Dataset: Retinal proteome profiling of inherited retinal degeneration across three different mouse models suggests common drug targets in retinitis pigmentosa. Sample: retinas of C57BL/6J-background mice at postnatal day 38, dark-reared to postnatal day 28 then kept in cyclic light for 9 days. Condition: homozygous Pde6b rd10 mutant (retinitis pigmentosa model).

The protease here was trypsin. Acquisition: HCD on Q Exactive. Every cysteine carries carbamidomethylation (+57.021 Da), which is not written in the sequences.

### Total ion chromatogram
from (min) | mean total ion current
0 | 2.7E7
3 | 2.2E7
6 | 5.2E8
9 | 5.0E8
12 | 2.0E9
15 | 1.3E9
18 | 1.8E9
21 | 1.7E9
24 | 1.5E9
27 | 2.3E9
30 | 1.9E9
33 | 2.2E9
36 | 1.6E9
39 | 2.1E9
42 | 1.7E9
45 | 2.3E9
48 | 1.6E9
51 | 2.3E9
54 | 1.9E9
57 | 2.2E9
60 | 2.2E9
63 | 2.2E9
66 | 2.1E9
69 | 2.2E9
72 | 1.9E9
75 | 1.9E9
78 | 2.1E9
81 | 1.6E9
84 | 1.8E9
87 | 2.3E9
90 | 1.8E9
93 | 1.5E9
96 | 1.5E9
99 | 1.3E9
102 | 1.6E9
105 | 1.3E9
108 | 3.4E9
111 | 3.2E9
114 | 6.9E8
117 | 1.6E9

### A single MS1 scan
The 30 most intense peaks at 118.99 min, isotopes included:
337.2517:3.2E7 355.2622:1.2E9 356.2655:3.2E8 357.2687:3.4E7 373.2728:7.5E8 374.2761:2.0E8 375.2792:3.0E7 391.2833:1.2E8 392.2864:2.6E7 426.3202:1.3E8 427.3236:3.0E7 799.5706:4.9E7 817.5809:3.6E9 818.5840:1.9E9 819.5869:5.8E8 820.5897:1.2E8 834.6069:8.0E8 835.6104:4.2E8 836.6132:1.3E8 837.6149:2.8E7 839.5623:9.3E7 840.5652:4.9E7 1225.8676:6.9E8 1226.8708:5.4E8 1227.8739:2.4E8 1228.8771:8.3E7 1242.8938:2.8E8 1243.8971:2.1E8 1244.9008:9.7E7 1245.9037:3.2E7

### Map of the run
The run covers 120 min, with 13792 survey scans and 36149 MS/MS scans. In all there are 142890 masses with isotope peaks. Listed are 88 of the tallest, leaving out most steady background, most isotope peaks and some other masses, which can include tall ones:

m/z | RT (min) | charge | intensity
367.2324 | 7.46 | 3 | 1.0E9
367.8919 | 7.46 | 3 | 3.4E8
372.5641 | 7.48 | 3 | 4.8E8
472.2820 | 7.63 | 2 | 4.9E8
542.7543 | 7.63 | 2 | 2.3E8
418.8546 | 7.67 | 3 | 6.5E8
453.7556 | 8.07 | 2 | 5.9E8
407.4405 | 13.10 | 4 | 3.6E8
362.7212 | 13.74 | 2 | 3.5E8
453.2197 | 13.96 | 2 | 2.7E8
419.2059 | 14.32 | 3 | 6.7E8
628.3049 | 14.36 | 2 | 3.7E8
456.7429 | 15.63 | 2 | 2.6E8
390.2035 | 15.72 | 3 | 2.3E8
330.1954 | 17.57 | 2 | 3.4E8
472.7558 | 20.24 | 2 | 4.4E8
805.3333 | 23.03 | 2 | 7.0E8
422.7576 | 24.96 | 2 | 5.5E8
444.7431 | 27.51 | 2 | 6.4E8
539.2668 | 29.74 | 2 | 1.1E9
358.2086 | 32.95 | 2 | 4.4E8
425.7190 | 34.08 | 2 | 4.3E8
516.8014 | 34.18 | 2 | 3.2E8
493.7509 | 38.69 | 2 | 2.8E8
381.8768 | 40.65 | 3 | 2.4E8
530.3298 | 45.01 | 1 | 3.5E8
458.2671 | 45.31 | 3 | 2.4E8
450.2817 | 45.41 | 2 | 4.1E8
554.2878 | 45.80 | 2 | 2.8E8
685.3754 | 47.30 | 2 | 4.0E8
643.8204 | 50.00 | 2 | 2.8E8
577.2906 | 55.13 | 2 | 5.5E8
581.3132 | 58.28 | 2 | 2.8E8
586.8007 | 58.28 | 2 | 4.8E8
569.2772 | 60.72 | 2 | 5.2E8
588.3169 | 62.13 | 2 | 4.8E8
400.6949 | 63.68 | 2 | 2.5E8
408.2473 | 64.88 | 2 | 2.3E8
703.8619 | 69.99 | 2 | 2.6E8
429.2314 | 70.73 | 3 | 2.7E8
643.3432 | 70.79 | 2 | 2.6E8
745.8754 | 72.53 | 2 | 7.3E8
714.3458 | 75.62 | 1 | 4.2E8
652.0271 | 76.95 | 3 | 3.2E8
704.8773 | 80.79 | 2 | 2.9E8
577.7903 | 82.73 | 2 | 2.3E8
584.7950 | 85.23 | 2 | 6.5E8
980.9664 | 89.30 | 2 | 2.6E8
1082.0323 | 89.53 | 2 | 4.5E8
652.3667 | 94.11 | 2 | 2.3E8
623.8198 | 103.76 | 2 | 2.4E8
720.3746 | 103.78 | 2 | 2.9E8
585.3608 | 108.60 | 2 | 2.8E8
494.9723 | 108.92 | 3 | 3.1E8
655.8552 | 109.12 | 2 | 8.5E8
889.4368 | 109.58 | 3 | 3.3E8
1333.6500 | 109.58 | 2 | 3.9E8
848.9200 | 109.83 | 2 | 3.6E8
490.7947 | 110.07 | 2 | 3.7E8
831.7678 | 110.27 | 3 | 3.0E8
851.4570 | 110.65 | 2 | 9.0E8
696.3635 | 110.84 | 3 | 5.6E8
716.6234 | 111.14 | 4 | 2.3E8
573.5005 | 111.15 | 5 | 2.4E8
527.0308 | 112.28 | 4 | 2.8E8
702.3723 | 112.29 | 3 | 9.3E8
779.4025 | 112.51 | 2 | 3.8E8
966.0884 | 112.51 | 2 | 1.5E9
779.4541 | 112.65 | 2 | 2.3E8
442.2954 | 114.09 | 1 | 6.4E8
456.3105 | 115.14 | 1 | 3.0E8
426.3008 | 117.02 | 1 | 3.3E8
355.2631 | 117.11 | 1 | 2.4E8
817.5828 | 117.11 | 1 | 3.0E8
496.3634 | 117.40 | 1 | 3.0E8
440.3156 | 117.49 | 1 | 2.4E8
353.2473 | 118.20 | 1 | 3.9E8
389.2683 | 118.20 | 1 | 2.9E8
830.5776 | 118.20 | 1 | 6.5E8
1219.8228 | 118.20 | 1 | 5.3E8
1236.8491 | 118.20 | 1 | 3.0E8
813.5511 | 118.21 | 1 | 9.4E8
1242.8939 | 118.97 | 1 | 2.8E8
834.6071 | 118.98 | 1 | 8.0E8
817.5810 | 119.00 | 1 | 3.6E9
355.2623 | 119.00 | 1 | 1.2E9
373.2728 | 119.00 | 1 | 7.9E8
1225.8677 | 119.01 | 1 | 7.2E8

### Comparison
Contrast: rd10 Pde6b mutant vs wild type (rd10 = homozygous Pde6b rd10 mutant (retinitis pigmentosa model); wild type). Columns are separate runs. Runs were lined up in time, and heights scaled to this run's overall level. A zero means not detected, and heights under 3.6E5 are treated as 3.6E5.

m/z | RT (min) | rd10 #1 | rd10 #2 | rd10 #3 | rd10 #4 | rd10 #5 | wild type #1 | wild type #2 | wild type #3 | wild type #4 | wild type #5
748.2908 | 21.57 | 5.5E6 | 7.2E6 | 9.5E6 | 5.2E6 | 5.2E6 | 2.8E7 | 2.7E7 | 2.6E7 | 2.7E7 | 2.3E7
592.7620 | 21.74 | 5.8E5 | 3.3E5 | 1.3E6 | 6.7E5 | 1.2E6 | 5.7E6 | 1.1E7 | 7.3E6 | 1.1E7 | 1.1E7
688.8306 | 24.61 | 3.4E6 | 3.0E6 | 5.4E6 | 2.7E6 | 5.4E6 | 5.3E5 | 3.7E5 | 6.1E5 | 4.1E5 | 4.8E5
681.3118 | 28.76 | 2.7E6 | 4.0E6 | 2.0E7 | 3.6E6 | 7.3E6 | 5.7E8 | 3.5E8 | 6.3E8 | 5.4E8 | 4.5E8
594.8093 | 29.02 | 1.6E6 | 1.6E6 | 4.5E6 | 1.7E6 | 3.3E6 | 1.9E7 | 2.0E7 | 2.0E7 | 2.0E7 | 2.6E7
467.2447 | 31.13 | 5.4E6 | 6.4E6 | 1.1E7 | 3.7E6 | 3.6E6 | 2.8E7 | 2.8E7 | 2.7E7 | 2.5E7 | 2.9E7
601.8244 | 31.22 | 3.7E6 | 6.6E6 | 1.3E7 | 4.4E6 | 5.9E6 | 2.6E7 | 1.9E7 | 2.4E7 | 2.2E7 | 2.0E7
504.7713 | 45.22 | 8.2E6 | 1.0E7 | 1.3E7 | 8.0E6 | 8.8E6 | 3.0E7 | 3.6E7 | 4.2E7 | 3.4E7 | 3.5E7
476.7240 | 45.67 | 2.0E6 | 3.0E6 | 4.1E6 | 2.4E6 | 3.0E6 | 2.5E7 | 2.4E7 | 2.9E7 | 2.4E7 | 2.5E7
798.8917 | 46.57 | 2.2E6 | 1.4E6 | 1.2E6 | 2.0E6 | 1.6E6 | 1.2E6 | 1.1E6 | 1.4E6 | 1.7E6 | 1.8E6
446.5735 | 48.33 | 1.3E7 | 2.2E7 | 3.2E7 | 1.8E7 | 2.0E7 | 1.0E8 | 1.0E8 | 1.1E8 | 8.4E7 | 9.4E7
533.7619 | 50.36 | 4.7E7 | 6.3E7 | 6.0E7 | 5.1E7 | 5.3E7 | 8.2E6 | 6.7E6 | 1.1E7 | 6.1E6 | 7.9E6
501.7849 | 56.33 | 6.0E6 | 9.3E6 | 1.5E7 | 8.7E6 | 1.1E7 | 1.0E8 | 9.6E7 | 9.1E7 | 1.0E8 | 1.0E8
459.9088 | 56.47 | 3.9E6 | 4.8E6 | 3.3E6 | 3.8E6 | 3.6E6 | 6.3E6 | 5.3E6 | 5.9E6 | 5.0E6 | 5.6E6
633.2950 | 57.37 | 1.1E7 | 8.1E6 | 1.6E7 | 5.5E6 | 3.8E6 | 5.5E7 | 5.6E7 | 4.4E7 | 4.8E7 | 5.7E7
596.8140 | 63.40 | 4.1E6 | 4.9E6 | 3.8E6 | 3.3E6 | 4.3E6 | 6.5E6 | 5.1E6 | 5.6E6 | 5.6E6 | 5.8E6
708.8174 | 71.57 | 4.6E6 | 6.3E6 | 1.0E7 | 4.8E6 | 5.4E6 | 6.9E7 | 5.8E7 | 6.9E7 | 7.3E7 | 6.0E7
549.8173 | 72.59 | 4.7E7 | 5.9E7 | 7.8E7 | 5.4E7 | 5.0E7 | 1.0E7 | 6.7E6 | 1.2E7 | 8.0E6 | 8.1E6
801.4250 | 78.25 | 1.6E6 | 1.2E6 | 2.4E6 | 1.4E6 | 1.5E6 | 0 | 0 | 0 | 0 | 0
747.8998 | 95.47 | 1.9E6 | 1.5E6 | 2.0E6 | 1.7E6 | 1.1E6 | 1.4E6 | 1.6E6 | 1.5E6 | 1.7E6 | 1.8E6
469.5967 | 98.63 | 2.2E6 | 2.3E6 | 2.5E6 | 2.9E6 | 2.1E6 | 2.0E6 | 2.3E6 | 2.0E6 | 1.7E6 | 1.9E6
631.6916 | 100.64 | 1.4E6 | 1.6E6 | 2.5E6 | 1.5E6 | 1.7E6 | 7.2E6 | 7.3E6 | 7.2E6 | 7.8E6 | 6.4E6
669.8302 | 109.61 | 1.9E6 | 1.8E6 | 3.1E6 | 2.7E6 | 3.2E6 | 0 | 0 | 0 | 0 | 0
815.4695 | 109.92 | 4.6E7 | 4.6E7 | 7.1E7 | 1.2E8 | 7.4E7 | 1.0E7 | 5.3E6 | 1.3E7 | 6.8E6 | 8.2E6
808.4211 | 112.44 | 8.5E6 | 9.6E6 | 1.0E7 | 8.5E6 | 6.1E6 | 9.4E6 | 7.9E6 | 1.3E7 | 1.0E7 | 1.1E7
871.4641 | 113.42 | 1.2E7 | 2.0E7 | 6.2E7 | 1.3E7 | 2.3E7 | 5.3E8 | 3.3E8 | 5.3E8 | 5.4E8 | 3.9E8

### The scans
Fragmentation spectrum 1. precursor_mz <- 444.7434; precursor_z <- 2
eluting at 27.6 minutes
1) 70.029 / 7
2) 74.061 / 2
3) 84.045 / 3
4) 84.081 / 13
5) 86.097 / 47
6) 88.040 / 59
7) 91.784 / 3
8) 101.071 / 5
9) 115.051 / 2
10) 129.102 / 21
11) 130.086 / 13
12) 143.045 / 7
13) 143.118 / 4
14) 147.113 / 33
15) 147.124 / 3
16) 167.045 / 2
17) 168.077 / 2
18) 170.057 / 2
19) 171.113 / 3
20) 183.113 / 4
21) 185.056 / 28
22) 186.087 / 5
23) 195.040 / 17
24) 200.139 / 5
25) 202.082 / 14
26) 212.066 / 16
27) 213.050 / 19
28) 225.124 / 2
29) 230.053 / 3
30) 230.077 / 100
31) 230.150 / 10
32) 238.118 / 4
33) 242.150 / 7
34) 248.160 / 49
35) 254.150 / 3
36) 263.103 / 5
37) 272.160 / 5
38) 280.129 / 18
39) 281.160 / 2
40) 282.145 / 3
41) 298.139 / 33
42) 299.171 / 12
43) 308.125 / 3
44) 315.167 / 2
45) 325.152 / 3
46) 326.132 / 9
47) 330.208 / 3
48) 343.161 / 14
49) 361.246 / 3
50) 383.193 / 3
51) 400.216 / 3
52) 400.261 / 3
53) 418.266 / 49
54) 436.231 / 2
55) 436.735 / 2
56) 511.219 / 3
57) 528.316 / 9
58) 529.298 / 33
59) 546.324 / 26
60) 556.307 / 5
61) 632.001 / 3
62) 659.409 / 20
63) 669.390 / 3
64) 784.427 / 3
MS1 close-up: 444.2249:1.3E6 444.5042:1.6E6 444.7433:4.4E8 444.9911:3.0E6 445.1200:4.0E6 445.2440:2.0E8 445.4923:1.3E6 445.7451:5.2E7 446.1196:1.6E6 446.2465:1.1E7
Plausible peptides:
1. DNIQGITK - 0.99
Source protein: Histone H4 (H4c1, P62806)
Ion assignments: b2 = 230.077; a1 = 88.040; y4 = 418.266; y2 = 248.160; L/I immonium = 86.097; y5-NH3 = 529.298; y1 = 147.113; y5 = 546.324; y1-H2O = 129.102; y6 = 659.409; b2-NH3 = 213.050; b2-H2O = 212.066; a2 = 202.082; b3 = 343.161; K-NH3 immonium = 84.081; y1-NH3 = 130.086; IQG internal = 299.171; y2-H2O = 230.150; y5-H2O = 528.316; b3-NH3 = 326.132; IQ internal = 242.150; Q immonium = 101.071; QG internal = 186.087; GIT internal = 272.160; GI-CO internal = 143.118; y3 = 361.246; GI internal = 171.113; QGIT internal = 400.216; b3-H2O = 325.152; GIT-H2O internal = 254.150; b5-NH3 = 511.219; y6++ = 330.208; Q-NH3 immonium = 84.045; parent-NH3++ isotope = 436.735; parent-NH3++ = 436.231; T immonium = 74.061; a3 = 315.167

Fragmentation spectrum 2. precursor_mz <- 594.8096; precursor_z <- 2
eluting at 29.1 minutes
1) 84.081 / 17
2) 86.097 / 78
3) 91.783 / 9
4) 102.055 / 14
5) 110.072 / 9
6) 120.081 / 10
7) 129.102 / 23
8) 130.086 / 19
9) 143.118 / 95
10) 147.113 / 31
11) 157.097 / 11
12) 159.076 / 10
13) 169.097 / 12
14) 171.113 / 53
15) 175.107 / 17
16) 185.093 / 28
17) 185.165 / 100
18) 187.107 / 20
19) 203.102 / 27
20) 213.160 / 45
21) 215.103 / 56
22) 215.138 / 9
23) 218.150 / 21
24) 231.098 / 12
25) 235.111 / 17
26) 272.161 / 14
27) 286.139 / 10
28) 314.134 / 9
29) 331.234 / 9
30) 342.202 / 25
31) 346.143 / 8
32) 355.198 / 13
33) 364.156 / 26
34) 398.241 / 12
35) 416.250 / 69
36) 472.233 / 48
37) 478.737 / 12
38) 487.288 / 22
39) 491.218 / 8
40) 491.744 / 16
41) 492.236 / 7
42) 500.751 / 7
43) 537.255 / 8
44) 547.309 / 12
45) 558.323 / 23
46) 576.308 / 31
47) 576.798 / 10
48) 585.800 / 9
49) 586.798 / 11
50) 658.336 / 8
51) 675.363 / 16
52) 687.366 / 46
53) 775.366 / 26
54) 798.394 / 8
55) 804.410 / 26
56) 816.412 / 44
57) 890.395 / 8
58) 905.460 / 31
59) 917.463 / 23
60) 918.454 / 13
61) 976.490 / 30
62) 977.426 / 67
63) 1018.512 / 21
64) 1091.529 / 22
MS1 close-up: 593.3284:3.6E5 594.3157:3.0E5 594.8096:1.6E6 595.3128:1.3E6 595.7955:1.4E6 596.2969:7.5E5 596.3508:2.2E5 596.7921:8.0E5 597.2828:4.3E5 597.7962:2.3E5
Plausible peptides:
1. GITTEEAAPTAK - 0.99
Source protein: Rhodopsin kinase GRK1 (Grk1, Q9WVL4)
Ion assignments: a2 = 143.118; L/I immonium = 86.097; y4 = 416.250; b2 = 171.113; y7 = 687.366; y8 = 816.412; y1 = 147.113; y6 = 558.323; y1-H2O = 129.102; y9 = 917.463; y5 = 487.288; y2 = 218.150; y10 = 1018.512; y1-NH3 = 130.086; K-NH3 immonium = 84.081; b3 = 272.161; E immonium = 102.055; b4-H2O = 355.198; y4-H2O = 398.241; parent-H2O++ = 585.800; y8-H2O = 798.394; y10-H2O++ = 500.751
Another precursor seems to contribute: VDATEQTDLAK (2+, m/z 595.80): b2 = 215.103; b3 = 286.139; y3 = 331.234; y5 = 547.309; y6 = 675.363; y7 = 804.410; y8 = 905.460; y9 = 976.490

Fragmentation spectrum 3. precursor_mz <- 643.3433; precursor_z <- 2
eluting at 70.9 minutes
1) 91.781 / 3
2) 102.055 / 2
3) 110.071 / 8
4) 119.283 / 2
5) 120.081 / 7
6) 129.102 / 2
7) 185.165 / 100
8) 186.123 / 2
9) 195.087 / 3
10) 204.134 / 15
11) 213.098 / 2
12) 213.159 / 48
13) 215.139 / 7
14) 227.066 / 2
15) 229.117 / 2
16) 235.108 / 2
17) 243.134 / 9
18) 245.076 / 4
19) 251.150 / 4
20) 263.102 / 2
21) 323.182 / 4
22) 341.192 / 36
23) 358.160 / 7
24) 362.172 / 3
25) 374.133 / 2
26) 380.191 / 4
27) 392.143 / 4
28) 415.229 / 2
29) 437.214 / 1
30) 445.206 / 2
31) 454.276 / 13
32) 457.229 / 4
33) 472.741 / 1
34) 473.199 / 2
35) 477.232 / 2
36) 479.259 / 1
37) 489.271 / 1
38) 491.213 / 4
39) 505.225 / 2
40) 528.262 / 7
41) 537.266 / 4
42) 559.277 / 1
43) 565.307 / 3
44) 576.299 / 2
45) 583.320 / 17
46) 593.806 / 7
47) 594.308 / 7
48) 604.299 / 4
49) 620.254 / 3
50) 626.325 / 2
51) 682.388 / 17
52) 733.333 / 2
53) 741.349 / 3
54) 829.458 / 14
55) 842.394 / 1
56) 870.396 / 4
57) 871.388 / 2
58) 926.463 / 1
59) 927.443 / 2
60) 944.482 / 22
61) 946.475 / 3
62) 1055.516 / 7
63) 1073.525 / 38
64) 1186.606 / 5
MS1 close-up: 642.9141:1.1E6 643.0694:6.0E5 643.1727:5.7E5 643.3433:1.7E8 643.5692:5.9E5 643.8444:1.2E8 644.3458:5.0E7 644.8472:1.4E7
Plausible peptides:
1. VLEDFVEIHGK - 0.99
Source protein: Alpha-crystallin A chain (Cryaa, P24622)
Ion assignments: a2 = 185.165; b2 = 213.159; y9 = 1073.525; y3 = 341.192; y8 = 944.482; y5 = 583.320; y6 = 682.388; y2 = 204.134; y7 = 829.458; y4 = 454.276; LE internal = 243.134; H immonium = 110.071; y9-H2O++ = 528.262; LE-CO internal = 215.139; y9-H2O = 1055.516; y10++ isotope = 594.308; y10++ = 593.806; LED internal = 358.160; F immonium = 120.081; y10 = 1186.606; y9++ = 537.266; ED internal = 245.076; b4 = 457.229; EDF internal = 392.143; EDFV internal = 491.213; EIH internal = 380.191; b5 = 604.299; IH internal = 251.150; y3-H2O = 323.182; HG internal = 195.087; DFV internal = 362.172; y5-H2O = 565.307; E immonium = 102.055; y7++ = 415.229; a5 = 576.299; DF internal = 263.102; ED-H2O internal = 227.066; EDF-H2O internal = 374.133; DF-CO internal = 235.108; VE internal = 229.117; LEDF internal = 505.225; y1-H2O = 129.102; y2-H2O = 186.123; FVEI internal = 489.271; EIHG internal = 437.214; y8++ = 472.741; VEIH internal = 479.259

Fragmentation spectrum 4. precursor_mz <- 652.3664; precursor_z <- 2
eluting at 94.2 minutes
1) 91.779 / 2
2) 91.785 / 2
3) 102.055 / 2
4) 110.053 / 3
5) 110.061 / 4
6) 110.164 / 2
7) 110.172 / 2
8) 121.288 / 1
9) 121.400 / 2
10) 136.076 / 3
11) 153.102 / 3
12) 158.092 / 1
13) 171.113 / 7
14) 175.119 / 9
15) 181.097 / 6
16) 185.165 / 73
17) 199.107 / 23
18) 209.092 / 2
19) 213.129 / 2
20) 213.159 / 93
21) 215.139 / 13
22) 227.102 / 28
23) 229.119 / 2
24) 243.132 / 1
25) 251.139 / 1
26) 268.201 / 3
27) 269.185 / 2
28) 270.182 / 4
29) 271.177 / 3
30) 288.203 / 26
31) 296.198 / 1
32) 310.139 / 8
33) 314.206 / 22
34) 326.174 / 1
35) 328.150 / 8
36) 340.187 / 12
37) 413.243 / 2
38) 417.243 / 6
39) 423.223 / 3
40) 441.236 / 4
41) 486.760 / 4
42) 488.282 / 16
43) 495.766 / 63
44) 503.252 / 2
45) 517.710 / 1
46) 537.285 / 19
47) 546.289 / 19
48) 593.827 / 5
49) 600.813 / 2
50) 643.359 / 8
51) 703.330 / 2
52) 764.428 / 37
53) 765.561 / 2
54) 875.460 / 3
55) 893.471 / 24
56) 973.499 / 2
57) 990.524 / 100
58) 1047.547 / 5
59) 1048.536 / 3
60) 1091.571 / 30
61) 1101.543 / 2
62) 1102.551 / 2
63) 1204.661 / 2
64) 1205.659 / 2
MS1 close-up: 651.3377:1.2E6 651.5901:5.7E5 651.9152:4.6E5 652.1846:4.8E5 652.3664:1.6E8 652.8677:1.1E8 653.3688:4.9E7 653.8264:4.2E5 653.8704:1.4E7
Plausible peptides:
1. VLTPELYAELR - 0.99
Source protein: Creatine kinase B-type (Ckb, Q04447)
Ion assignments: y8 = 990.524; b2 = 213.159; a2 = 185.165; y8++ = 495.766; y6 = 764.428; y9 = 1091.571; PE internal = 227.102; y2 = 288.203; y7 = 893.471; TP internal = 199.107; b3 = 314.206; y9++ = 546.289; y9-H2O++ = 537.285; y4 = 488.282; LT internal = 215.139; PEL internal = 340.187; y1 = 175.119; parent-H2O++ = 643.359; TPE-H2O internal = 310.139; TPE internal = 328.150; TP-CO internal = 171.113; TP-H2O internal = 181.097; y3 = 417.243; y10-H2O++ = 593.827; y8-H2O++ = 486.760; LTPE internal = 441.236; y7-H2O = 875.460; y2-NH3 = 271.177; Y immonium = 136.076; y8-NH3 = 973.499; PELYAE internal = 703.330; E immonium = 102.055; y10 isotope = 1205.659; PELY internal = 503.252; y10 = 1204.661; PE-H2O internal = 209.092; EL internal = 243.132; b3-H2O = 296.198; y5++ = 326.174; y1-NH3 = 158.092

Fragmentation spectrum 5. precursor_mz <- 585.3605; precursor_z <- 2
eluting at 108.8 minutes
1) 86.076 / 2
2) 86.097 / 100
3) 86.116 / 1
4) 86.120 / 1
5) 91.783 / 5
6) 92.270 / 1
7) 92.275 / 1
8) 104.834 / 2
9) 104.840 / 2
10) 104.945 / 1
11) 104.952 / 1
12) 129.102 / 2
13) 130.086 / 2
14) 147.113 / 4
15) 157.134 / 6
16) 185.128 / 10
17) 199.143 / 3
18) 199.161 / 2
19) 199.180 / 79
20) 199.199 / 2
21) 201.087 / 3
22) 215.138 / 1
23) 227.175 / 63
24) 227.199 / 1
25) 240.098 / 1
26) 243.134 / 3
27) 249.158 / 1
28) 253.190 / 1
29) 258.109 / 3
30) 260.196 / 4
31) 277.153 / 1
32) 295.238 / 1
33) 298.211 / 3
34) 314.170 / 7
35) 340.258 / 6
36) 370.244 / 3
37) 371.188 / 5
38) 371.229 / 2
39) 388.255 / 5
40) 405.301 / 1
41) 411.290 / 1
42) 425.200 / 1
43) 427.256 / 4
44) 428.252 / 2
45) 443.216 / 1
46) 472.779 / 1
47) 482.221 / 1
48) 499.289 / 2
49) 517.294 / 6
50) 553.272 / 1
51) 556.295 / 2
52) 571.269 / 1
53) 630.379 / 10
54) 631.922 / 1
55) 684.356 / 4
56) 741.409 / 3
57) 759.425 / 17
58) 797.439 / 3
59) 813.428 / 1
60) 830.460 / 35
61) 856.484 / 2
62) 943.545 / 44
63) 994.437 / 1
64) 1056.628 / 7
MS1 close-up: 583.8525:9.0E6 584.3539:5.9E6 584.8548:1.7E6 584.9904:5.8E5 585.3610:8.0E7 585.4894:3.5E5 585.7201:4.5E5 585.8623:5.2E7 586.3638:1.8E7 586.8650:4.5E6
Plausible peptides:
1. ILLAELEQLK - 0.99
Source protein: Vimentin (Vim, P20152)
Ion assignments: L/I immonium = 86.097; a2 = 199.180; b2 = 227.175; y8 = 943.545; y7 = 830.460; y6 = 759.425; LA internal = 185.128; y5 = 630.379; LAE internal = 314.170; y9 = 1056.628; b3 = 340.258; y4 = 517.294; LA-CO internal = 157.134; y3 = 388.255; y1 = 147.113; y2 = 260.196; LLAE internal = 427.256; EQ internal = 258.109; EL internal = 243.134; y3-H2O = 370.244; y6-H2O = 741.409; AE internal = 201.087; LLA internal = 298.211; y3-NH3 = 371.229; y1-H2O = 129.102; y4-H2O = 499.289; y1-NH3 = 130.086; AELE internal = 443.216; EQ-H2O internal = 240.098; EL-CO internal = 215.138; y7-NH3 = 813.428

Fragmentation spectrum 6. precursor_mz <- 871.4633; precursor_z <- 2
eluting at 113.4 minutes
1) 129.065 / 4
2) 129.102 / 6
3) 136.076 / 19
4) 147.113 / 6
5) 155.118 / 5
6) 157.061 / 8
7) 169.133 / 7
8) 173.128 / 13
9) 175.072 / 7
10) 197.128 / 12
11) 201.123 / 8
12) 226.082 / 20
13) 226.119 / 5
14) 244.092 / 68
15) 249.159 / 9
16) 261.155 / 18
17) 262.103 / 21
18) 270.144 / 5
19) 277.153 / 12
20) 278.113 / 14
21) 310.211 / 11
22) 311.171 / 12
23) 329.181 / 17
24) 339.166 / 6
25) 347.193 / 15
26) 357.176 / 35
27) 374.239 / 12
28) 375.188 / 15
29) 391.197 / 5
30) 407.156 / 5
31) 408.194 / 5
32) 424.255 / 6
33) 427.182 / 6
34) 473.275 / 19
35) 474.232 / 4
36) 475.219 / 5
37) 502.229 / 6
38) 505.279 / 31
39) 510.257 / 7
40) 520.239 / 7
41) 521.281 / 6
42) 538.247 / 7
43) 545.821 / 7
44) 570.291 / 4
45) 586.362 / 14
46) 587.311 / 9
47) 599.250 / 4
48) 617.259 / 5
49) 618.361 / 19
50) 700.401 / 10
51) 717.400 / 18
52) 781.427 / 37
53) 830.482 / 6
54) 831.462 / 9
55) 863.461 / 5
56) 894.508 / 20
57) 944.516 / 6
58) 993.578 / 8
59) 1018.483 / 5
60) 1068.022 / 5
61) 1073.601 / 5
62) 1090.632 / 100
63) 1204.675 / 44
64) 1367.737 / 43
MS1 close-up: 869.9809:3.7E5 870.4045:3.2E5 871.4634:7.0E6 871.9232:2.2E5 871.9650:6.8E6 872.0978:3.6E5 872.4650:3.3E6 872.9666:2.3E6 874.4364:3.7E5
Plausible peptides:
1. SSSIYNPVIYIMLNK - 0.99
Source protein: Rhodopsin (Rho, P15409)
Ion assignments: y9 = 1090.632; b3-H2O = 244.092; y10 = 1204.675; y11 = 1367.737; y6 = 781.427; b4-H2O = 357.176; y4 = 505.279; b3 = 262.103; y7 = 894.508; Y immonium = 136.076; PVIY internal = 473.275; y5 = 618.361; y2 = 261.155; PVIYIM internal = 717.400; a4 = 347.193; b4 = 375.188; YN internal = 278.113; PVIYI internal = 586.362; SI-CO internal = 173.128; NPV internal = 311.171; PV internal = 197.128; y3 = 374.239; IY internal = 277.153; PVI internal = 310.211; IY-CO internal = 249.159; SI internal = 201.123; b2-H2O = 157.061; y8 = 993.578; b5-H2O = 520.239; b2 = 175.072; a5 = 510.257; y9++ = 545.821; PV-CO internal = 169.133; b5 = 538.247; NPVI internal = 424.255; y1 = 147.113; y1-H2O = 129.102; IYIM internal = 521.281; YIM internal = 408.194; IYN internal = 391.197; y9-NH3 = 1073.601; YNPV internal = 474.232

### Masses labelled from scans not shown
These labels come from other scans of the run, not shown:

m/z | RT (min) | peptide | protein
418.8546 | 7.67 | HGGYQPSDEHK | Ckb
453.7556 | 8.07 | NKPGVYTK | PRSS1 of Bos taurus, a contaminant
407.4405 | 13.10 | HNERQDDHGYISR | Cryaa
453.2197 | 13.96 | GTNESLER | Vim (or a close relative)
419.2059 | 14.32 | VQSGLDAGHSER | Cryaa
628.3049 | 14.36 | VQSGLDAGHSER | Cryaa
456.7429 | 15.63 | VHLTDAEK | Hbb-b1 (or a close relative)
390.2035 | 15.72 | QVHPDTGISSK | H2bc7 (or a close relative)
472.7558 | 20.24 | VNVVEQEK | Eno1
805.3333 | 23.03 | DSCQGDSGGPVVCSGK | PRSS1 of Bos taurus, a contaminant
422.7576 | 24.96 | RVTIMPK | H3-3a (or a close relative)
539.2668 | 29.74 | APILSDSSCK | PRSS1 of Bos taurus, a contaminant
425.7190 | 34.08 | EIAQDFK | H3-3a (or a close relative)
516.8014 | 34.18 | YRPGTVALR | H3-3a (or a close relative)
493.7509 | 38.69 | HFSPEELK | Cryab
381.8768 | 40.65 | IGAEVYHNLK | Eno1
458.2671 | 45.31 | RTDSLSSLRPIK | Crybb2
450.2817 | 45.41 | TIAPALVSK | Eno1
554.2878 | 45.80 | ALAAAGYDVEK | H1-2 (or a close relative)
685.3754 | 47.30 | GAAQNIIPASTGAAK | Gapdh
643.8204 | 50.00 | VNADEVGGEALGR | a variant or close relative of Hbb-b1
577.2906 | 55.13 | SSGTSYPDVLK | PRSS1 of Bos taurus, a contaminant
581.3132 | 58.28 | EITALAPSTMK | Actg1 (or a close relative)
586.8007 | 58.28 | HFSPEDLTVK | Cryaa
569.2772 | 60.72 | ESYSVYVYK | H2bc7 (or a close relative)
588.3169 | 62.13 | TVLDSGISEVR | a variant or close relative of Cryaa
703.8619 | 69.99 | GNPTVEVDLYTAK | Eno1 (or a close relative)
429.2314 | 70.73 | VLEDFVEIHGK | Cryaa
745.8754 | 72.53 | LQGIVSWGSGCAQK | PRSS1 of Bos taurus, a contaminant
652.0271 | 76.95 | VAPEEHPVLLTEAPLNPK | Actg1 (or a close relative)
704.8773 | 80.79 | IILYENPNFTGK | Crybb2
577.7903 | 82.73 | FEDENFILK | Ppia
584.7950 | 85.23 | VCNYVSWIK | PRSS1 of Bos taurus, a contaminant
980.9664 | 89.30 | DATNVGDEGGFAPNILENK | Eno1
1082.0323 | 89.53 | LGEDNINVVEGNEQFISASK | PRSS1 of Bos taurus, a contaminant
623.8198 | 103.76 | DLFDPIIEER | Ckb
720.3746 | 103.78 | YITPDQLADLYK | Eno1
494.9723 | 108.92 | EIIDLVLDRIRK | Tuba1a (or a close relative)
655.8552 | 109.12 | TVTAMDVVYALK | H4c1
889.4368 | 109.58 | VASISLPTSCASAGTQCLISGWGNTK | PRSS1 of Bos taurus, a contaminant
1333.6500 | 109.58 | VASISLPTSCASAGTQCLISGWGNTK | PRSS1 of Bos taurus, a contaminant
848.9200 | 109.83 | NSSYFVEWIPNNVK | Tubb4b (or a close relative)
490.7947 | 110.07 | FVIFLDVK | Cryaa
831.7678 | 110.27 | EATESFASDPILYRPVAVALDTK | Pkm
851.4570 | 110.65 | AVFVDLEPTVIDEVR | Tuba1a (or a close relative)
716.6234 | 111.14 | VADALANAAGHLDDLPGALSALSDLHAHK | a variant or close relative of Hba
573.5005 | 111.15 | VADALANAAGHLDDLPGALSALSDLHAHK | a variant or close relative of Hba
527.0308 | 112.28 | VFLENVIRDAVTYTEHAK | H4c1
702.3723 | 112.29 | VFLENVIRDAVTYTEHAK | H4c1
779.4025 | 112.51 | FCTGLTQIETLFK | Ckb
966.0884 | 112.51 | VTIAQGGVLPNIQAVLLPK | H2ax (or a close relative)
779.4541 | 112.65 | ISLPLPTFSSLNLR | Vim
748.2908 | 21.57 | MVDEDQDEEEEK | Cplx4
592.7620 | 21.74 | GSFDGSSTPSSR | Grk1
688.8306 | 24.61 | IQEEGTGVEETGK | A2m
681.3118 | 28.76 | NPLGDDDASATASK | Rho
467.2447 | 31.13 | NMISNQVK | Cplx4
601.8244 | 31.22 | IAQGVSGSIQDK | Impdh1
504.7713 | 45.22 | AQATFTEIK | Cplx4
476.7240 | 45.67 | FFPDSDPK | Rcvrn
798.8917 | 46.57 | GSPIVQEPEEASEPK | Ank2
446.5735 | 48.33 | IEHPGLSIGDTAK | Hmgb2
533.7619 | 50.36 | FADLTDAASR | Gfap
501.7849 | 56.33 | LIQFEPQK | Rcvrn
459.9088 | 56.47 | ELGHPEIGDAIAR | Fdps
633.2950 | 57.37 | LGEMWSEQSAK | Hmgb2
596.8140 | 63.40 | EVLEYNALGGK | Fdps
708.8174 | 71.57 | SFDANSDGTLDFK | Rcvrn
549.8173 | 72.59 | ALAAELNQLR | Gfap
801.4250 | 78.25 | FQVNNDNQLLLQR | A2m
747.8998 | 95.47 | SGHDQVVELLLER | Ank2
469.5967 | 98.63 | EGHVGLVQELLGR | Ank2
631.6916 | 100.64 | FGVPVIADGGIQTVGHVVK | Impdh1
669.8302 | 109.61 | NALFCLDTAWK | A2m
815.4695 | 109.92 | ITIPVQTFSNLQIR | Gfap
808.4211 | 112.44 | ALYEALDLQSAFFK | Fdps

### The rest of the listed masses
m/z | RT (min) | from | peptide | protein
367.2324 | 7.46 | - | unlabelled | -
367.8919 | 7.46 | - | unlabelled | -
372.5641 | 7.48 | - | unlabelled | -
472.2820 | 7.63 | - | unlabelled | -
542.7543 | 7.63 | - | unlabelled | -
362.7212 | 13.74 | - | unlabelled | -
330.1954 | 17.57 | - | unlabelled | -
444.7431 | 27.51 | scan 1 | DNIQGITK | H4c1
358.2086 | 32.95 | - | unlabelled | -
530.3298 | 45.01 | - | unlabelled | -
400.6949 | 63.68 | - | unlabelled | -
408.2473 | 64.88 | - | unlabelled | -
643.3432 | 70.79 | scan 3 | VLEDFVEIHGK | Cryaa
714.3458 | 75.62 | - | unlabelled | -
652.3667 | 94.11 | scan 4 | VLTPELYAELR | Ckb
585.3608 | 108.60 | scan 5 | ILLAELEQLK | Vim
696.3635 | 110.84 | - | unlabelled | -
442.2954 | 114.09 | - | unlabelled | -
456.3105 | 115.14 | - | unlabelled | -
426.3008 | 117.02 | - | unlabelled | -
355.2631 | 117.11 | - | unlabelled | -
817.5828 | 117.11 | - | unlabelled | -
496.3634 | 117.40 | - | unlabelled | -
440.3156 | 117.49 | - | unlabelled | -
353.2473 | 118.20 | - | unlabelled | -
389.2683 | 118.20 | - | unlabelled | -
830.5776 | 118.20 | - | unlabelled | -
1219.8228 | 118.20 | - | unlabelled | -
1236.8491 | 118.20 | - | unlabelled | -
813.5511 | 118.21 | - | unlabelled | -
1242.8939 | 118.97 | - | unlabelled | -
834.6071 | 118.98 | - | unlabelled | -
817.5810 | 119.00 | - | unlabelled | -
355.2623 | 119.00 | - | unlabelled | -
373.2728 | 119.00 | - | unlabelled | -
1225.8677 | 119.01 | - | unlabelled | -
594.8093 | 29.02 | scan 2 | GITTEEAAPTAK | Grk1
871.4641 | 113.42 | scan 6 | SSSIYNPVIYIMLNK | Rho

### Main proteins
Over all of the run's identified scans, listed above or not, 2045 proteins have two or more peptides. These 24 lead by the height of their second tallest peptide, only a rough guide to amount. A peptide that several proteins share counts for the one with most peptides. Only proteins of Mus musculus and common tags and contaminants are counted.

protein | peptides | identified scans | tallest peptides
Histone H2AX (H2ax, P27661) | 12 | 47 | 1.5E9 9.1E8 3.7E8
Histone H4 (H4c1, P62806) | 14 | 88 | 9.3E8 8.5E8 6.4E8
Serine protease 1 (PRSS1, P00760, Bos taurus), a common contaminant | 41 | 215 | 1.1E9 7.3E8 7.0E8
Histone H2B type 1-F/J/L (H2bc7, P10853) (or a close relative) | 16 | 50 | 9.8E8 5.5E8 5.2E8
Alpha-crystallin A chain (Cryaa, P24622) | 23 | 113 | 6.7E8 4.8E8 4.8E8
Histone H3.3 (H3-3a, P84244) (or a close relative) | 16 | 38 | 5.5E8 4.3E8 4.0E8
Alpha-enolase (Eno1, P17182) | 44 | 236 | 4.4E8 4.1E8 3.6E8
Creatine kinase B-type (Ckb, Q04447) | 25 | 133 | 6.5E8 3.8E8 2.4E8
Actin, cytoplasmic 2 (Actg1, P63260) | 35 | 186 | 4.0E8 3.2E8 2.9E8
Tubulin alpha-1A chain (Tuba1a, P68369) (or a close relative) | 36 | 130 | 9.0E8 3.1E8 2.7E8
Glyceraldehyde-3-phosphate dehydrogenase (Gapdh, P16858) | 38 | 199 | 4.0E8 2.9E8 2.2E8
Vimentin (Vim, P20152) | 58 | 185 | 2.8E8 2.7E8 2.3E8
Hemoglobin subunit beta-1 (Hbb-b1, P02088) | 12 | 79 | 2.8E8 2.6E8 2.0E8
Beta-crystallin B2 (Crybb2, P62696) | 26 | 96 | 2.9E8 2.4E8 2.1E8
Tubulin beta-4B chain (Tubb4b, P68372) | 45 | 214 | 3.6E8 2.3E8 2.3E8
Pyruvate kinase PKM (Pkm, P52480) | 42 | 122 | 3.0E8 1.8E8 1.2E8
Peptidyl-prolyl cis-trans isomerase A (Ppia, P17742) | 11 | 72 | 2.3E8 1.8E8 1.7E8
Hemoglobin subunit alpha (Hba, P01942) | 12 | 57 | 2.4E8 1.7E8 1.7E8
Calmodulin-1 (Calm1, P0DP26) | 8 | 21 | 1.7E8 1.7E8 1.7E8
Alpha-crystallin B chain (Cryab, P23927) | 22 | 105 | 2.8E8 1.5E8 1.4E8
Triosephosphate isomerase (Tpi1, P17751) | 24 | 86 | 4.6E8 1.5E8 1.5E8
Brain acid soluble protein 1 (Basp1, Q91XV3) | 14 | 44 | 1.9E8 1.5E8 9.9E7
Histone H1.2 (H1-2, P15864) | 8 | 18 | 2.8E8 1.4E8 1.3E8
Fructose-bisphosphate aldolase A (Aldoa, P05064) | 23 | 82 | 1.4E8 1.3E8 1.0E8

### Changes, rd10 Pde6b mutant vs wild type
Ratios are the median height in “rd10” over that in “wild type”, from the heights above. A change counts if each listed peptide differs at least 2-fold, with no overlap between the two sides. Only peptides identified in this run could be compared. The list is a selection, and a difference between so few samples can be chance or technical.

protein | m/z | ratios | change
Alpha-2-macroglobulin-P (A2m, Q6GQT1) | 688.8306, 669.8302, 801.4250 | 7.1, over 7.5, over 4.2 | higher in rd10
Glial fibrillary acidic protein (Gfap, P03995) | 533.7619, 549.8173, 815.4695 | 6.7, 6.7, 8.7 | higher in rd10
Ankyrin-2 (Ank2, Q8C8R3) | 798.8917, 469.5967, 747.8998 | 1.1, 1.1, 1.1 | no clear change
Farnesyl pyrophosphate synthase (Fdps, Q920E5) | 808.4211, 596.8140, 459.9088 | 0.85, 0.73, 0.68 | no clear change
Inosine-5'-monophosphate dehydrogenase 1 (Impdh1, P50096) | 601.8244, 631.6916 | 0.27, 0.22 | lower in rd10
Complexin-4 (Cplx4, Q80WM3) | 504.7713, 748.2908, 467.2447 | 0.251, 0.2, 0.19 | lower in rd10
High mobility group protein B2 (Hmgb2, P30681) | 446.5735, 633.2950 | 0.2, 0.15 | lower in rd10
Recoverin (Rcvrn, P34057) | 501.7849, 708.8174, 476.7240 | 0.093, 0.078, 0.12 | lower in rd10
Rhodopsin kinase GRK1 (Grk1, Q9WVL4) | 594.8093, 592.7620 | 0.085, 0.061 | lower in rd10
Rhodopsin (Rho, P15409) | 871.4641, 681.3118 | 0.038, 0.0074 | lower in rd10

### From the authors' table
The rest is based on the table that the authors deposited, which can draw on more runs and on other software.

Retinal proteome of rd10 (Pde6b mutant) versus wild-type mice after a shift from darkness to cyclic light

rd10 mice carry a point mutation in Pde6b, the beta subunit of the rod cGMP phosphodiesterase. The mutation raises cGMP and calcium in rods and drives rapid, light-accelerated rod death, as in recessive retinitis pigmentosa. rd10 and wild-type C57BL/6J mice were raised in darkness until postnatal day 28 and then kept in a standard light/dark cycle for nine days before their whole retinas were collected.

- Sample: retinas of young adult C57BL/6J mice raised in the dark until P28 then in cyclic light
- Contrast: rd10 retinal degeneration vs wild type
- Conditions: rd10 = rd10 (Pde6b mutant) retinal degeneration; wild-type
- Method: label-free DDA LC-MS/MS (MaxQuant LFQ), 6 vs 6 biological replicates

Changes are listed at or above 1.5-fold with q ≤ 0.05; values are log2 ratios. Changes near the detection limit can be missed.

Of 1569 proteins tested, 139 were higher and 130 lower in “rd10” than in “wild-type”.

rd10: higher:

| gene | accession | name | log2 ratio |
| --- | --- | --- | --- |
| Flna | Q8BTM8 | Filamin-A | +4.1 |
| Hspg2 | Q05793 | Basement membrane-specific heparan sulfate proteoglycan core protein | +4.0 |
| Gfap | P03995 | Glial fibrillary acidic protein | +2.8 |
| Ezr | P26040 | Ezrin | +2.7 |
| Tln1 | P26039 | Talin-1 | +2.7 |
| Anxa2 | P07356 | Annexin A2 | +2.5 |
| Nid1 | P10493 | Nidogen-1 | +2.4 |
| Gpnmb | Q99P91 | Transmembrane glycoprotein NMB | +2.3 |
| Lgals1 | P16045 | Galectin-1 | +2.0 |
| Akap12 | Q9WTQ5 | A-kinase anchor protein 12 | +1.8 |
| Clu | Q06890 | Clusterin | +1.7 |
| Gsn | P13020 | Gelsolin | +1.7 |
| Fbn1 | Q61554 | Fibrillin-1 | +1.6 |
| Ahnak | E9Q616 | AHNAK nucleoprotein | +1.5 |
| Anxa1 | P10107 | Annexin A1 | +1.5 |
| Lamc1 | P02468 | Laminin subunit gamma-1 | +1.5 |
| Ahnak2 | F7DBB3 |  | +1.4 |
| Ass1 | P16460 | Argininosuccinate synthase | +1.4 |
| Aldh1l1 | Q8R0Y6 | Cytosolic 10-formyltetrahydrofolate dehydrogenase | +1.4 |
| Lrp1 | Q91ZX7 | Prolow-density lipoprotein receptor-related protein 1 | +1.4 |
| Bsn | O88737 | Protein bassoon | +1.3 |
| Rps15 | P62843 | Small ribosomal subunit protein uS19 | +1.3 |
| Apoe | P08226 | Apolipoprotein E | +1.3 |
| Crym | O54983 | Ketimine reductase mu-crystallin | +1.3 |
| Msn | P26041 | Moesin | +1.2 |
| Psme1 | P97371 | Proteasome activator complex subunit 1 | +1.2 |
| Lamp2 | P17047 | Lysosome-associated membrane glycoprotein 2 | +1.2 |
| Gstm1 | P10649 | Glutathione S-transferase Mu 1 | +1.2 |
| S100a13 | P97352 | Protein S100-A13 | +1.1 |
| Calu | O35887 | Calumenin | +1.1 |
| Ctsd | P18242 | Cathepsin D | +1.1 |
| Rbp1 | Q00915 | Retinol-binding protein 1 | +1.1 |
| Serpinh1 | P19324 | Serpin H1 | +1.1 |
| Pvalb | P32848 | Parvalbumin alpha | +1.1 |
| Gsto1 | O09131 | Glutathione S-transferase omega-1 | +1.1 |
| Anxa5 | P48036 | Annexin A5 | +1.1 |
| Mgll | O35678 | Monoglyceride lipase | +1.1 |
| Hint1 | P70349 | Adenosine 5'-monophosphoramidase HINT1 | +1.1 |
| Ctsb | P10605 | Cathepsin B | +1.0 |
| Myh9 | Q8VDD5 | Myosin-9 | +1.0 |
| Vim | P20152 | Vimentin | +1.0 |
| Prdx6 | O08709 | Peroxiredoxin-6 | +1.0 |
| Ftl1 | P29391 | Ferritin light chain 1 | +1.0 |
| Aldh2 | P47738 | Aldehyde dehydrogenase, mitochondrial | +1.0 |
| Vcl | Q64727 | Vinculin | +1.0 |
| Dclk1 | Q9JLM8 | Serine/threonine-protein kinase DCLK1 | +1.0 |
| Serpina3k | P07759 | Serine protease inhibitor A3K | +1.0 |
| Paics | Q9DCL9 | Bifunctional phosphoribosylaminoimidazole carboxylase/phosphoribosylaminoimidazole succinocarboxamide synthetase | +0.9 |
| Serpina1a/Serpina1c | P07758 | Alpha-1-antitrypsin 1-1 | +0.9 |
| Tpm3 | P21107 | Tropomyosin alpha-3 chain | +0.9 |
| Septin2 | P42208 | Septin-2 | +0.9 |
| Mtch1 | Q791T5 | Mitochondrial carrier homolog 1 | +0.9 |
| Tpp1 | O89023 | Tripeptidyl-peptidase 1 | +0.9 |
| Snd1 | Q78PY7 | Staphylococcal nuclease domain-containing protein 1 | +0.9 |
| Psap | Q61207 | Prosaposin | +0.9 |
| Cpne6 | Q9Z140 | Copine-6 | +0.9 |
| Tf | Q921I1 | Serotransferrin | +0.9 |
| Anxa6 | P14824 | Annexin A6 | +0.9 |
| Cdc42 | P60766 | Cell division control protein 42 homolog | +0.9 |
| Obp1b | A2AEP0 | Odorant-binding protein 1b | +0.9 |
| Tpm4 | Q6IRU2 | Tropomyosin alpha-4 chain | +0.9 |
| Efhd2 | Q9D8Y0 | EF-hand domain-containing protein D2 | +0.8 |
| Apoa1 | Q00623 | Apolipoprotein A-I | +0.8 |
| Cnn3 | Q9DAW9 | Calponin-3 | +0.8 |
| Aldh1a1 | P24549 | Aldehyde dehydrogenase 1A1 | +0.8 |
| Crip2 | Q9DCT8 | Cysteine-rich protein 2 | +0.8 |
| M6pr | P24668 | Cation-dependent mannose-6-phosphate receptor | +0.8 |
| Cd9 | P40240 | CD9 antigen | +0.8 |
| Anxa7 | Q07076 | Annexin A7 | +0.8 |
| Vat1 | Q62465 | Synaptic vesicle membrane protein VAT-1 homolog | +0.8 |
| Cnbp | P53996 | CCHC-type zinc finger nucleic acid binding protein | +0.8 |
| Dpp6 | Q9Z218 | A-type potassium channel modulatory protein DPP6 | +0.8 |
| Ptgds | O09114 | Prostaglandin-H2 D-isomerase | +0.7 |
| Cartpt | P56388 | Cocaine- and amphetamine-regulated transcript protein | +0.7 |
| Cfl2 | P45591 | Cofilin-2 | +0.7 |
| Lamp1 | P11438 | Lysosome-associated membrane glycoprotein 1 | +0.7 |
| Asah1 | Q9WV54 | Acid ceramidase | +0.7 |
| Dnajb11 | Q99KV1 | DnaJ homolog subfamily B member 11 | +0.7 |
| Lmna | P48678 | Prelamin-A/C | +0.7 |
| Cttn | Q60598 | Src substrate cortactin | +0.7 |
| Atic | Q9CWJ9 | Bifunctional purine biosynthesis protein ATIC | +0.7 |
| Abhd14b | Q8VCR7 | Putative protein-lysine deacylase ABHD14B | +0.7 |
| Myl6 | Q60605 | Myosin light polypeptide 6 | +0.7 |
| Acaa2 | Q8BWT1 | 3-ketoacyl-CoA thiolase, mitochondrial | +0.7 |
| Pdcd6 | P12815 | Programmed cell death protein 6 | +0.7 |
| Nherf1 | P70441 | Na(+)/H(+) exchange regulatory cofactor NHE-RF1 | +0.7 |
| Tpt1 | P63028 | Translationally-controlled tumor protein | +0.7 |
| Gucy1a1 | Q9ERL9 | Guanylate cyclase soluble subunit alpha-1 | +0.7 |
| Atp1a2 | Q6PIE5 | Sodium/potassium-transporting ATPase subunit alpha-2 | +0.7 |
| Gsta4 | P24472 | Glutathione S-transferase A4 | +0.7 |
| Rplp1 | P47955 | Large ribosomal subunit protein P1 | +0.7 |
| Nol3 | Q9D1X0 | Nucleolar protein 3 | +0.7 |
| Agrn | A2ASQ1 | Agrin | +0.7 |
| Myl12b/Myl9 | Q3THE2 | Myosin regulatory light chain 12B | +0.7 |
| Pdia6 | Q922R8 | Protein disulfide-isomerase A6 | +0.7 |
| Arhgdia | Q99PT1 | Rho GDP-dissociation inhibitor 1 | +0.7 |
| Cdh2 | P15116 | Cadherin-2 | +0.7 |
| Actn1 | Q7TPR4 | Alpha-actinin-1 | +0.6 |
| Tagln2 | Q9WVA4 | Transgelin-2 | +0.6 |
| Capn2 | O08529 | Calpain-2 catalytic subunit | +0.6 |
| Rcn2 | Q8BP92 | Reticulocalbin-2 | +0.6 |
| Stk26/Stk25/Stk24 | Q99JT2 | Serine/threonine-protein kinase 26 | +0.6 |
| Dbnl | Q62418 | Drebrin-like protein | +0.6 |
| Ctnna1 | P26231 | Catenin alpha-1 | +0.6 |
| Tmsb4x | P20065 | Thymosin beta-4 | +0.6 |
| Ttr | P07309 | Transthyretin | +0.6 |
| Hmgcl | P38060 | Hydroxymethylglutaryl-CoA lyase, mitochondrial | +0.6 |
| Actg1 | P63260 | Actin, cytoplasmic 2 | +0.6 |
| Cyb5r3 | Q9DCN2 | NADH-cytochrome b5 reductase 3 | +0.6 |
| Sntb1 | Q99L88 | Beta-1-syntrophin | +0.6 |
| Cp | G3X9T8 | Ceruloplasmin | +0.6 |
| Cadm3 | Q99N28 | Cell adhesion molecule 3 | +0.6 |
| Tppp3 | Q9CRB6 | Tubulin polymerization-promoting protein family member 3 | +0.6 |
| Tpd52l2 | Q3TUJ9 | Tumor protein D52-like 2 | +0.6 |
| Ckap4 | Q8BMK4 | Cytoskeleton-associated protein 4 | +0.6 |
| Adss1 | P28650 | Adenylosuccinate synthetase isozyme 1 | +0.6 |
| Cacna2d2 | Q6PHS9 | Voltage-dependent calcium channel subunit alpha-2/delta-2 | +0.6 |
| Akr1b10 | D3Z494 | aldose reductase | +0.6 |
| Cplx2 | P84086 | Complexin-2 | +0.6 |
| Ncald | Q91X97 | Neurocalcin-delta | +0.6 |
| Rcn1 | Q05186 | Reticulocalbin-1 | +0.6 |
| Gnb2 | P62880 | Guanine nucleotide-binding protein G(I)/G(S)/G(T) subunit beta-2 | +0.6 |

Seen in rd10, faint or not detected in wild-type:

| gene name | protein id | name | replicates detected |
| --- | --- | --- | --- |
| S100a6 | P14069 | Protein S100-A6 | 6/6 |
| Cd44 | P15379 | CD44 antigen | 6/6 |
| Mt2 | P02798 | Metallothionein-2 | 5/6 |
| Dhrs1 | Q99L04 | Dehydrogenase/reductase SDR family member 1 | 5/6 |
| Vwa5a | Q99KC8 | von Willebrand factor A domain-containing protein 5A | 5/6 |
| Mvp | Q9EQK5 | Major vault protein | 6/6 |
| A2m | Q6GQT1 | Alpha-2-macroglobulin-P | 6/6 |
| Marcksl1 | P28667 | MARCKS-related protein | 5/6 |
| Phgdh | Q61753 | D-3-phosphoglycerate dehydrogenase | 5/6 |
| Tgm2 | P21981 | Protein-glutamine gamma-glutamyltransferase 2 | 5/6 |
| Ephx1 | Q9D379 | Epoxide hydrolase 1 | 5/6 |
| Rrbp1 | Q99PL5 | Ribosome-binding protein 1 | 6/6 |
| Col18a1 | P39061 | Collagen alpha-1(XVIII) chain | 5/6 |
| Plec | Q9QXS1 | Plectin | 6/6 |
| Cdh13 | Q9WTR5 | Cadherin-13 | 5/6 |
| Arvcf | P98203 | Splicing regulator ARVCF | 5/6 |
| Stx7 | O70439 | Syntaxin-7 | 5/6 |

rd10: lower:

| gene name | accession | protein | log2 ratio |
| --- | --- | --- | --- |
| Grk1 | Q9WVL4 | Rhodopsin kinase GRK1 | -5.8 |
| Rbp3 | P49194 | Retinol-binding protein 3 | -5.8 |
| Rho | P15409 | Rhodopsin | -4.8 |
| Gngt1 | Q61012 | Guanine nucleotide-binding protein G(T) subunit gamma-T1 | -4.4 |
| Rdh12 | Q8BYK4 | Retinol dehydrogenase 12 | -4.1 |
| Pdc | Q9QW08 | Phosducin | -3.9 |
| Gnat1 | P20612 | Guanine nucleotide-binding protein G(t) subunit alpha-1 | -3.9 |
| Rcvrn | P34057 | Recoverin | -3.3 |
| Hk2 | O08528 | Hexokinase-2 | -3.2 |
| Hspa1a/Hspa1b | Q61696 | Heat shock 70 kDa protein 1A | -3.1 |
| Agpat3 | Q9D517 | 1-acyl-sn-glycerol-3-phosphate acyltransferase gamma | -2.6 |
| Arrb1 | Q8BWG8 | Beta-arrestin-1 | -2.3 |
| Impdh1 | P50096 | Inosine-5'-monophosphate dehydrogenase 1 | -2.3 |
| Gnb1 | P62874 | Guanine nucleotide-binding protein G(I)/G(S)/G(T) subunit beta-1 | -2.2 |
| H1-2 | P15864 | Histone H1.2 | -2.2 |
| Hmgb2 | P30681 | High mobility group protein B2 | -2.1 |
| Crocc | Q8CJ40 | Rootletin | -2.1 |
| Sag | P20443 | S-arrestin | -2.1 |
| Gpx4 | O70325 | Phospholipid hydroperoxide glutathione peroxidase GPX4 | -2.1 |
| H1-3 | P43277 | Histone H1.3 | -2.0 |
| Cplx4 | Q80WM3 | Complexin-4 | -1.9 |
| Unc119 | Q9Z2R6 | Protein unc-119 homolog A | -1.9 |
| Top2b | Q64511 | DNA topoisomerase 2-beta | -1.9 |
| H1-5 | P43276 | Histone H1.5 | -1.9 |
| H1-1 | P43275 | Histone H1.1 | -1.9 |
| Arl3 | Q9WUL7 | ADP-ribosylation factor-like protein 3 | -1.8 |
| H1-4 | P43274 | Histone H1.4 | -1.7 |
| H2az2/H2az1 | Q3THW5 | Histone H2A.V | -1.6 |
| Stx3 | Q64704 | Syntaxin-3 | -1.6 |
| Gnb5 | P62881 | Guanine nucleotide-binding protein subunit beta-5 | -1.5 |
| Pacsin2 | Q9WVE8 | Protein kinase C and casein kinase substrate in neurons protein 2 | -1.5 |
| Smim40 | A0A2I3BQC3 | Small integral membrane protein 40 | -1.4 |
| Arl6 | O88848 | ADP-ribosylation factor-like protein 6 | -1.4 |
| Dlg4 | Q62108 | Disks large homolog 4 | -1.4 |
| Rs1 | Q9Z1L4 | Retinoschisin | -1.3 |
| Dek | Q7TNV0 | Protein DEK | -1.2 |
| Rhot1 | Q8BG51 | Mitochondrial Rho GTPase 1 | -1.2 |
| Cryga | P04345 | Gamma-crystallin A | -1.2 |
| Cadm2 | Q8BLQ9 | Cell adhesion molecule 2 | -1.2 |
| Ldha | P06151 | L-lactate dehydrogenase A chain | -1.1 |
| Smc1a | Q9CU62 | Structural maintenance of chromosomes protein 1A | -1.1 |
| Anp32e | P97822 | Acidic leucine-rich nuclear phosphoprotein 32 family member E | -1.0 |
| Dpysl3 | E9PWE8 | Dihydropyrimidinase-like 3 | -1.0 |
| Gngt2 | Q61017 | Guanine nucleotide-binding protein G(I)/G(S)/G(O) subunit gamma-T2 | -1.0 |
| Asrgl1 | Q8C0M9 | Isoaspartyl peptidase/L-asparaginase | -1.0 |
| Top1 | Q04750 | DNA topoisomerase 1 | -1.0 |
| Acsl1 | P41216 | Long-chain-fatty-acid--CoA ligase 1 | -1.0 |
| H3c2/H3c1 | P84228 | Histone H3.2 | -1.0 |
| Cul5 | Q9D5V5 | Cullin-5 | -1.0 |
| Selenbp1/Selenbp2 | P17563 | Methanethiol oxidase | -1.0 |
| Lmnb1 | P14733 | Lamin-B1 | -1.0 |
| Alyref/Alyref2 | O08583 | THO complex subunit 4 | -1.0 |
| Pin4 | Q9CWW6 | Peptidyl-prolyl cis-trans isomerase NIMA-interacting 4 | -0.9 |
| Epb41 | P48193 | Protein 4.1 | -0.9 |
| Epb41l2 | O70318 | Band 4.1-like protein 2 | -0.9 |
| H2ax | P27661 | Histone H2AX | -0.9 |
| H4c1 | P62806 | Histone H4 | -0.9 |
| Ckmt1 | P30275 | Creatine kinase U-type, mitochondrial | -0.9 |
| Hmgb3 | O54879 | High mobility group protein B3 | -0.9 |
| Impdh2 | P24547 | Inosine-5'-monophosphate dehydrogenase 2 | -0.9 |
| Pfkp | Q9WUA3 | ATP-dependent 6-phosphofructokinase, platelet type | -0.9 |
| H1-0 | P10922 | Histone H1.0 | -0.9 |
| Pitpnm1 | O35954 | Membrane-associated phosphatidylinositol transfer protein 1 | -0.9 |
| Gtf2f2 | Q8R0A0 | General transcription factor IIF subunit 2 | -0.8 |
| Pkm | P52480 | Pyruvate kinase PKM | -0.8 |
| Fam169a | Q5XG69 | Soluble lamin-associated protein of 75 kDa | -0.8 |
| Eif4a3 | Q91VC3 | Eukaryotic initiation factor 4A-III | -0.8 |
| Prkar2a | P12367 | cAMP-dependent protein kinase type II-alpha regulatory subunit | -0.8 |
| H2bc4/H2bc18/H2bc9/… | Q6ZWY9 | Histone H2B type 1-C/E/G | -0.8 |
| Ddah2 | Q99LD8 | Putative hydrolase DDAH2 | -0.8 |
| RO60 | O08848 | RNA-binding protein Ro60 | -0.8 |
| Mapre3 | Q6PER3 | Microtubule-associated protein RP/EB family member 3 | -0.8 |
| Chtop | Q9CY57 | Chromatin target of PRMT1 protein | -0.8 |
| Acsl6 | Q91WC3 | Long-chain-fatty-acid--CoA ligase 6 | -0.8 |
| Msi1 | Q61474 | RNA-binding protein Musashi homolog 1 | -0.8 |
| Hsp90aa1 | P07901 | Heat shock protein HSP 90-alpha | -0.8 |
| Cbx1 | P83917 | Chromobox protein homolog 1 | -0.8 |
| Map1b | P14873 | Microtubule-associated protein 1B | -0.8 |
| Pfkl | P12382 | ATP-dependent 6-phosphofructokinase, liver type | -0.8 |
| Nop58 | Q6DFW4 | Nucleolar protein 58 | -0.8 |
| Cadm1 | Q8R5M8 | Cell adhesion molecule 1 | -0.8 |
| Apeh | Q8R146 | Acylamino-acid-releasing enzyme | -0.8 |
| Ybx1 | P62960 | Y-box-binding protein 1 | -0.7 |
| Slc16a1 | P53986 | Monocarboxylate transporter 1 | -0.7 |
| Hspa4l | P48722 | Heat shock 70 kDa protein 4L | -0.7 |
| Dync1i2 | O88487 | Cytoplasmic dynein 1 intermediate chain 2 | -0.7 |
| Opn1sw | P51491 | Short-wave-sensitive opsin 1 | -0.7 |
| Api5 | O35841 | Apoptosis inhibitor 5 | -0.7 |
| Slc17a7 | Q3TXX4 | Vesicular glutamate transporter 1 | -0.7 |
| Sv2b | Q8BG39 | Synaptic vesicle glycoprotein 2B | -0.7 |
| Hmgb1 | P63158 | High mobility group protein B1 | -0.7 |
| Guk1 | Q64520 | Guanylate kinase | -0.7 |
| Sarnp | Q9D1J3 | SAP domain-containing ribonucleoprotein | -0.7 |
| Dync1li1 | Q8R1Q8 | Cytoplasmic dynein 1 light intermediate chain 1 | -0.7 |
| Me1 | P06801 | NADP-dependent malic enzyme | -0.7 |
| Smndc1 | Q8BGT7 | Survival of motor neuron-related-splicing factor 30 | -0.7 |
| Hmga1 | P17095 | High mobility group protein HMG-I/HMG-Y | -0.7 |
| Hnrnpf | Q9Z2X1 | Heterogeneous nuclear ribonucleoprotein F | -0.7 |
| Akr1e2 | Q9DCT1 | 1,5-anhydro-D-fructose reductase | -0.7 |
| Lgalsl | Q8VED9 | Galectin-related protein | -0.7 |
| Slc1a2 | P43006 | Excitatory amino acid transporter 2 | -0.7 |
| Ndrg3 | Q9QYF9 | Protein NDRG3 | -0.7 |
| Ik | Q9Z1M8 | Protein Red | -0.7 |
| Raly | Q64012 | RNA-binding protein Raly | -0.7 |
| Taldo1 | Q93092 | Transaldolase | -0.6 |
| Tcea1 | P10711 | Transcription elongation factor A protein 1 | -0.6 |
| Smarca5 | Q91ZW3 | SWI/SNF-related matrix-associated actin-dependent regulator of chromatin subfamily A member 5 | -0.6 |
| Nop56 | Q9D6Z1 | Nucleolar protein 56 | -0.6 |
| Ahcyl1 | Q80SW1 | S-adenosylhomocysteine hydrolase-like protein 1 | -0.6 |
| Ahcy | P50247 | Adenosylhomocysteinase | -0.6 |
| Vezf1 | Q5SXC4 | Vascular endothelial zinc finger 1 | -0.6 |
| Hnrnph3 | D3Z3N4 | Heterogeneous nuclear ribonucleoprotein H3 | -0.6 |
| Ppa1 | Q9D819 | Inorganic pyrophosphatase | -0.6 |
| Ctbp2 | P56546 | C-terminal-binding protein 2 | -0.6 |
| Pcbp2 | Q61990 | Poly(rC)-binding protein 2 | -0.6 |
| Impa1 | O55023 | Inositol monophosphatase 1 | -0.6 |

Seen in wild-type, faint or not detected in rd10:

| symbol | accession | protein name | replicates detected |
| --- | --- | --- | --- |
| Pde6a | P27664 | Rod cGMP-specific 3',5'-cyclic phosphodiesterase subunit alpha | 6/6 |
| Gucy2e | P52785 | Retinal guanylyl cyclase 1 | 6/6 |
| H1f10 | Q80ZM5 | H1 histone family, member X | 5/6 |
| Pde6b | P23440 | Rod cGMP-specific 3',5'-cyclic phosphodiesterase subunit beta | 6/6 |
| Dynll1 | P63168 | Dynein light chain 1, cytoplasmic | 5/6 |
| Cngb1 | E1AZ71 | Cyclic nucleotide-gated channel beta-1 | 6/6 |
| Rgs9bp | Q148R9 | Regulator of G-protein signaling 9-binding protein | 6/6 |
| Cnga1 | P29974 | Cyclic nucleotide-gated channel alpha-1 | 6/6 |
| Faim | Q9WUD8 | Fas apoptotic inhibitory molecule 1 | 6/6 |
| Prom1 | O54990 | Prominin-1 | 6/6 |
| Rgs9 | O54828 | Regulator of G-protein signaling 9 | 6/6 |
| Ybx3 | Q9JKB3 | Y-box-binding protein 3 | 6/6 |
| Reep6 | Q9JM62 | Receptor expression-enhancing protein 6 | 6/6 |
| Abca4 | O35600 | Retinal-specific phospholipid-transporting ATPase ABCA4 | 6/6 |

Rod outer segment and phototransduction proteins fall sharply or are not detected in rd10 retinas, including rhodopsin, GRK1, transducin, the PDE6 subunits and the CNG channel. This reflects loss of rods, so bulk retina measurements also inflate the relative share of surviving inner-retina and glial proteins. GFAP, clusterin, GPNMB, CD44, transglutaminase 2 and basement-membrane proteins rise, consistent with reactive gliosis; alpha-2-macroglobulin may partly reflect blood in the tissue.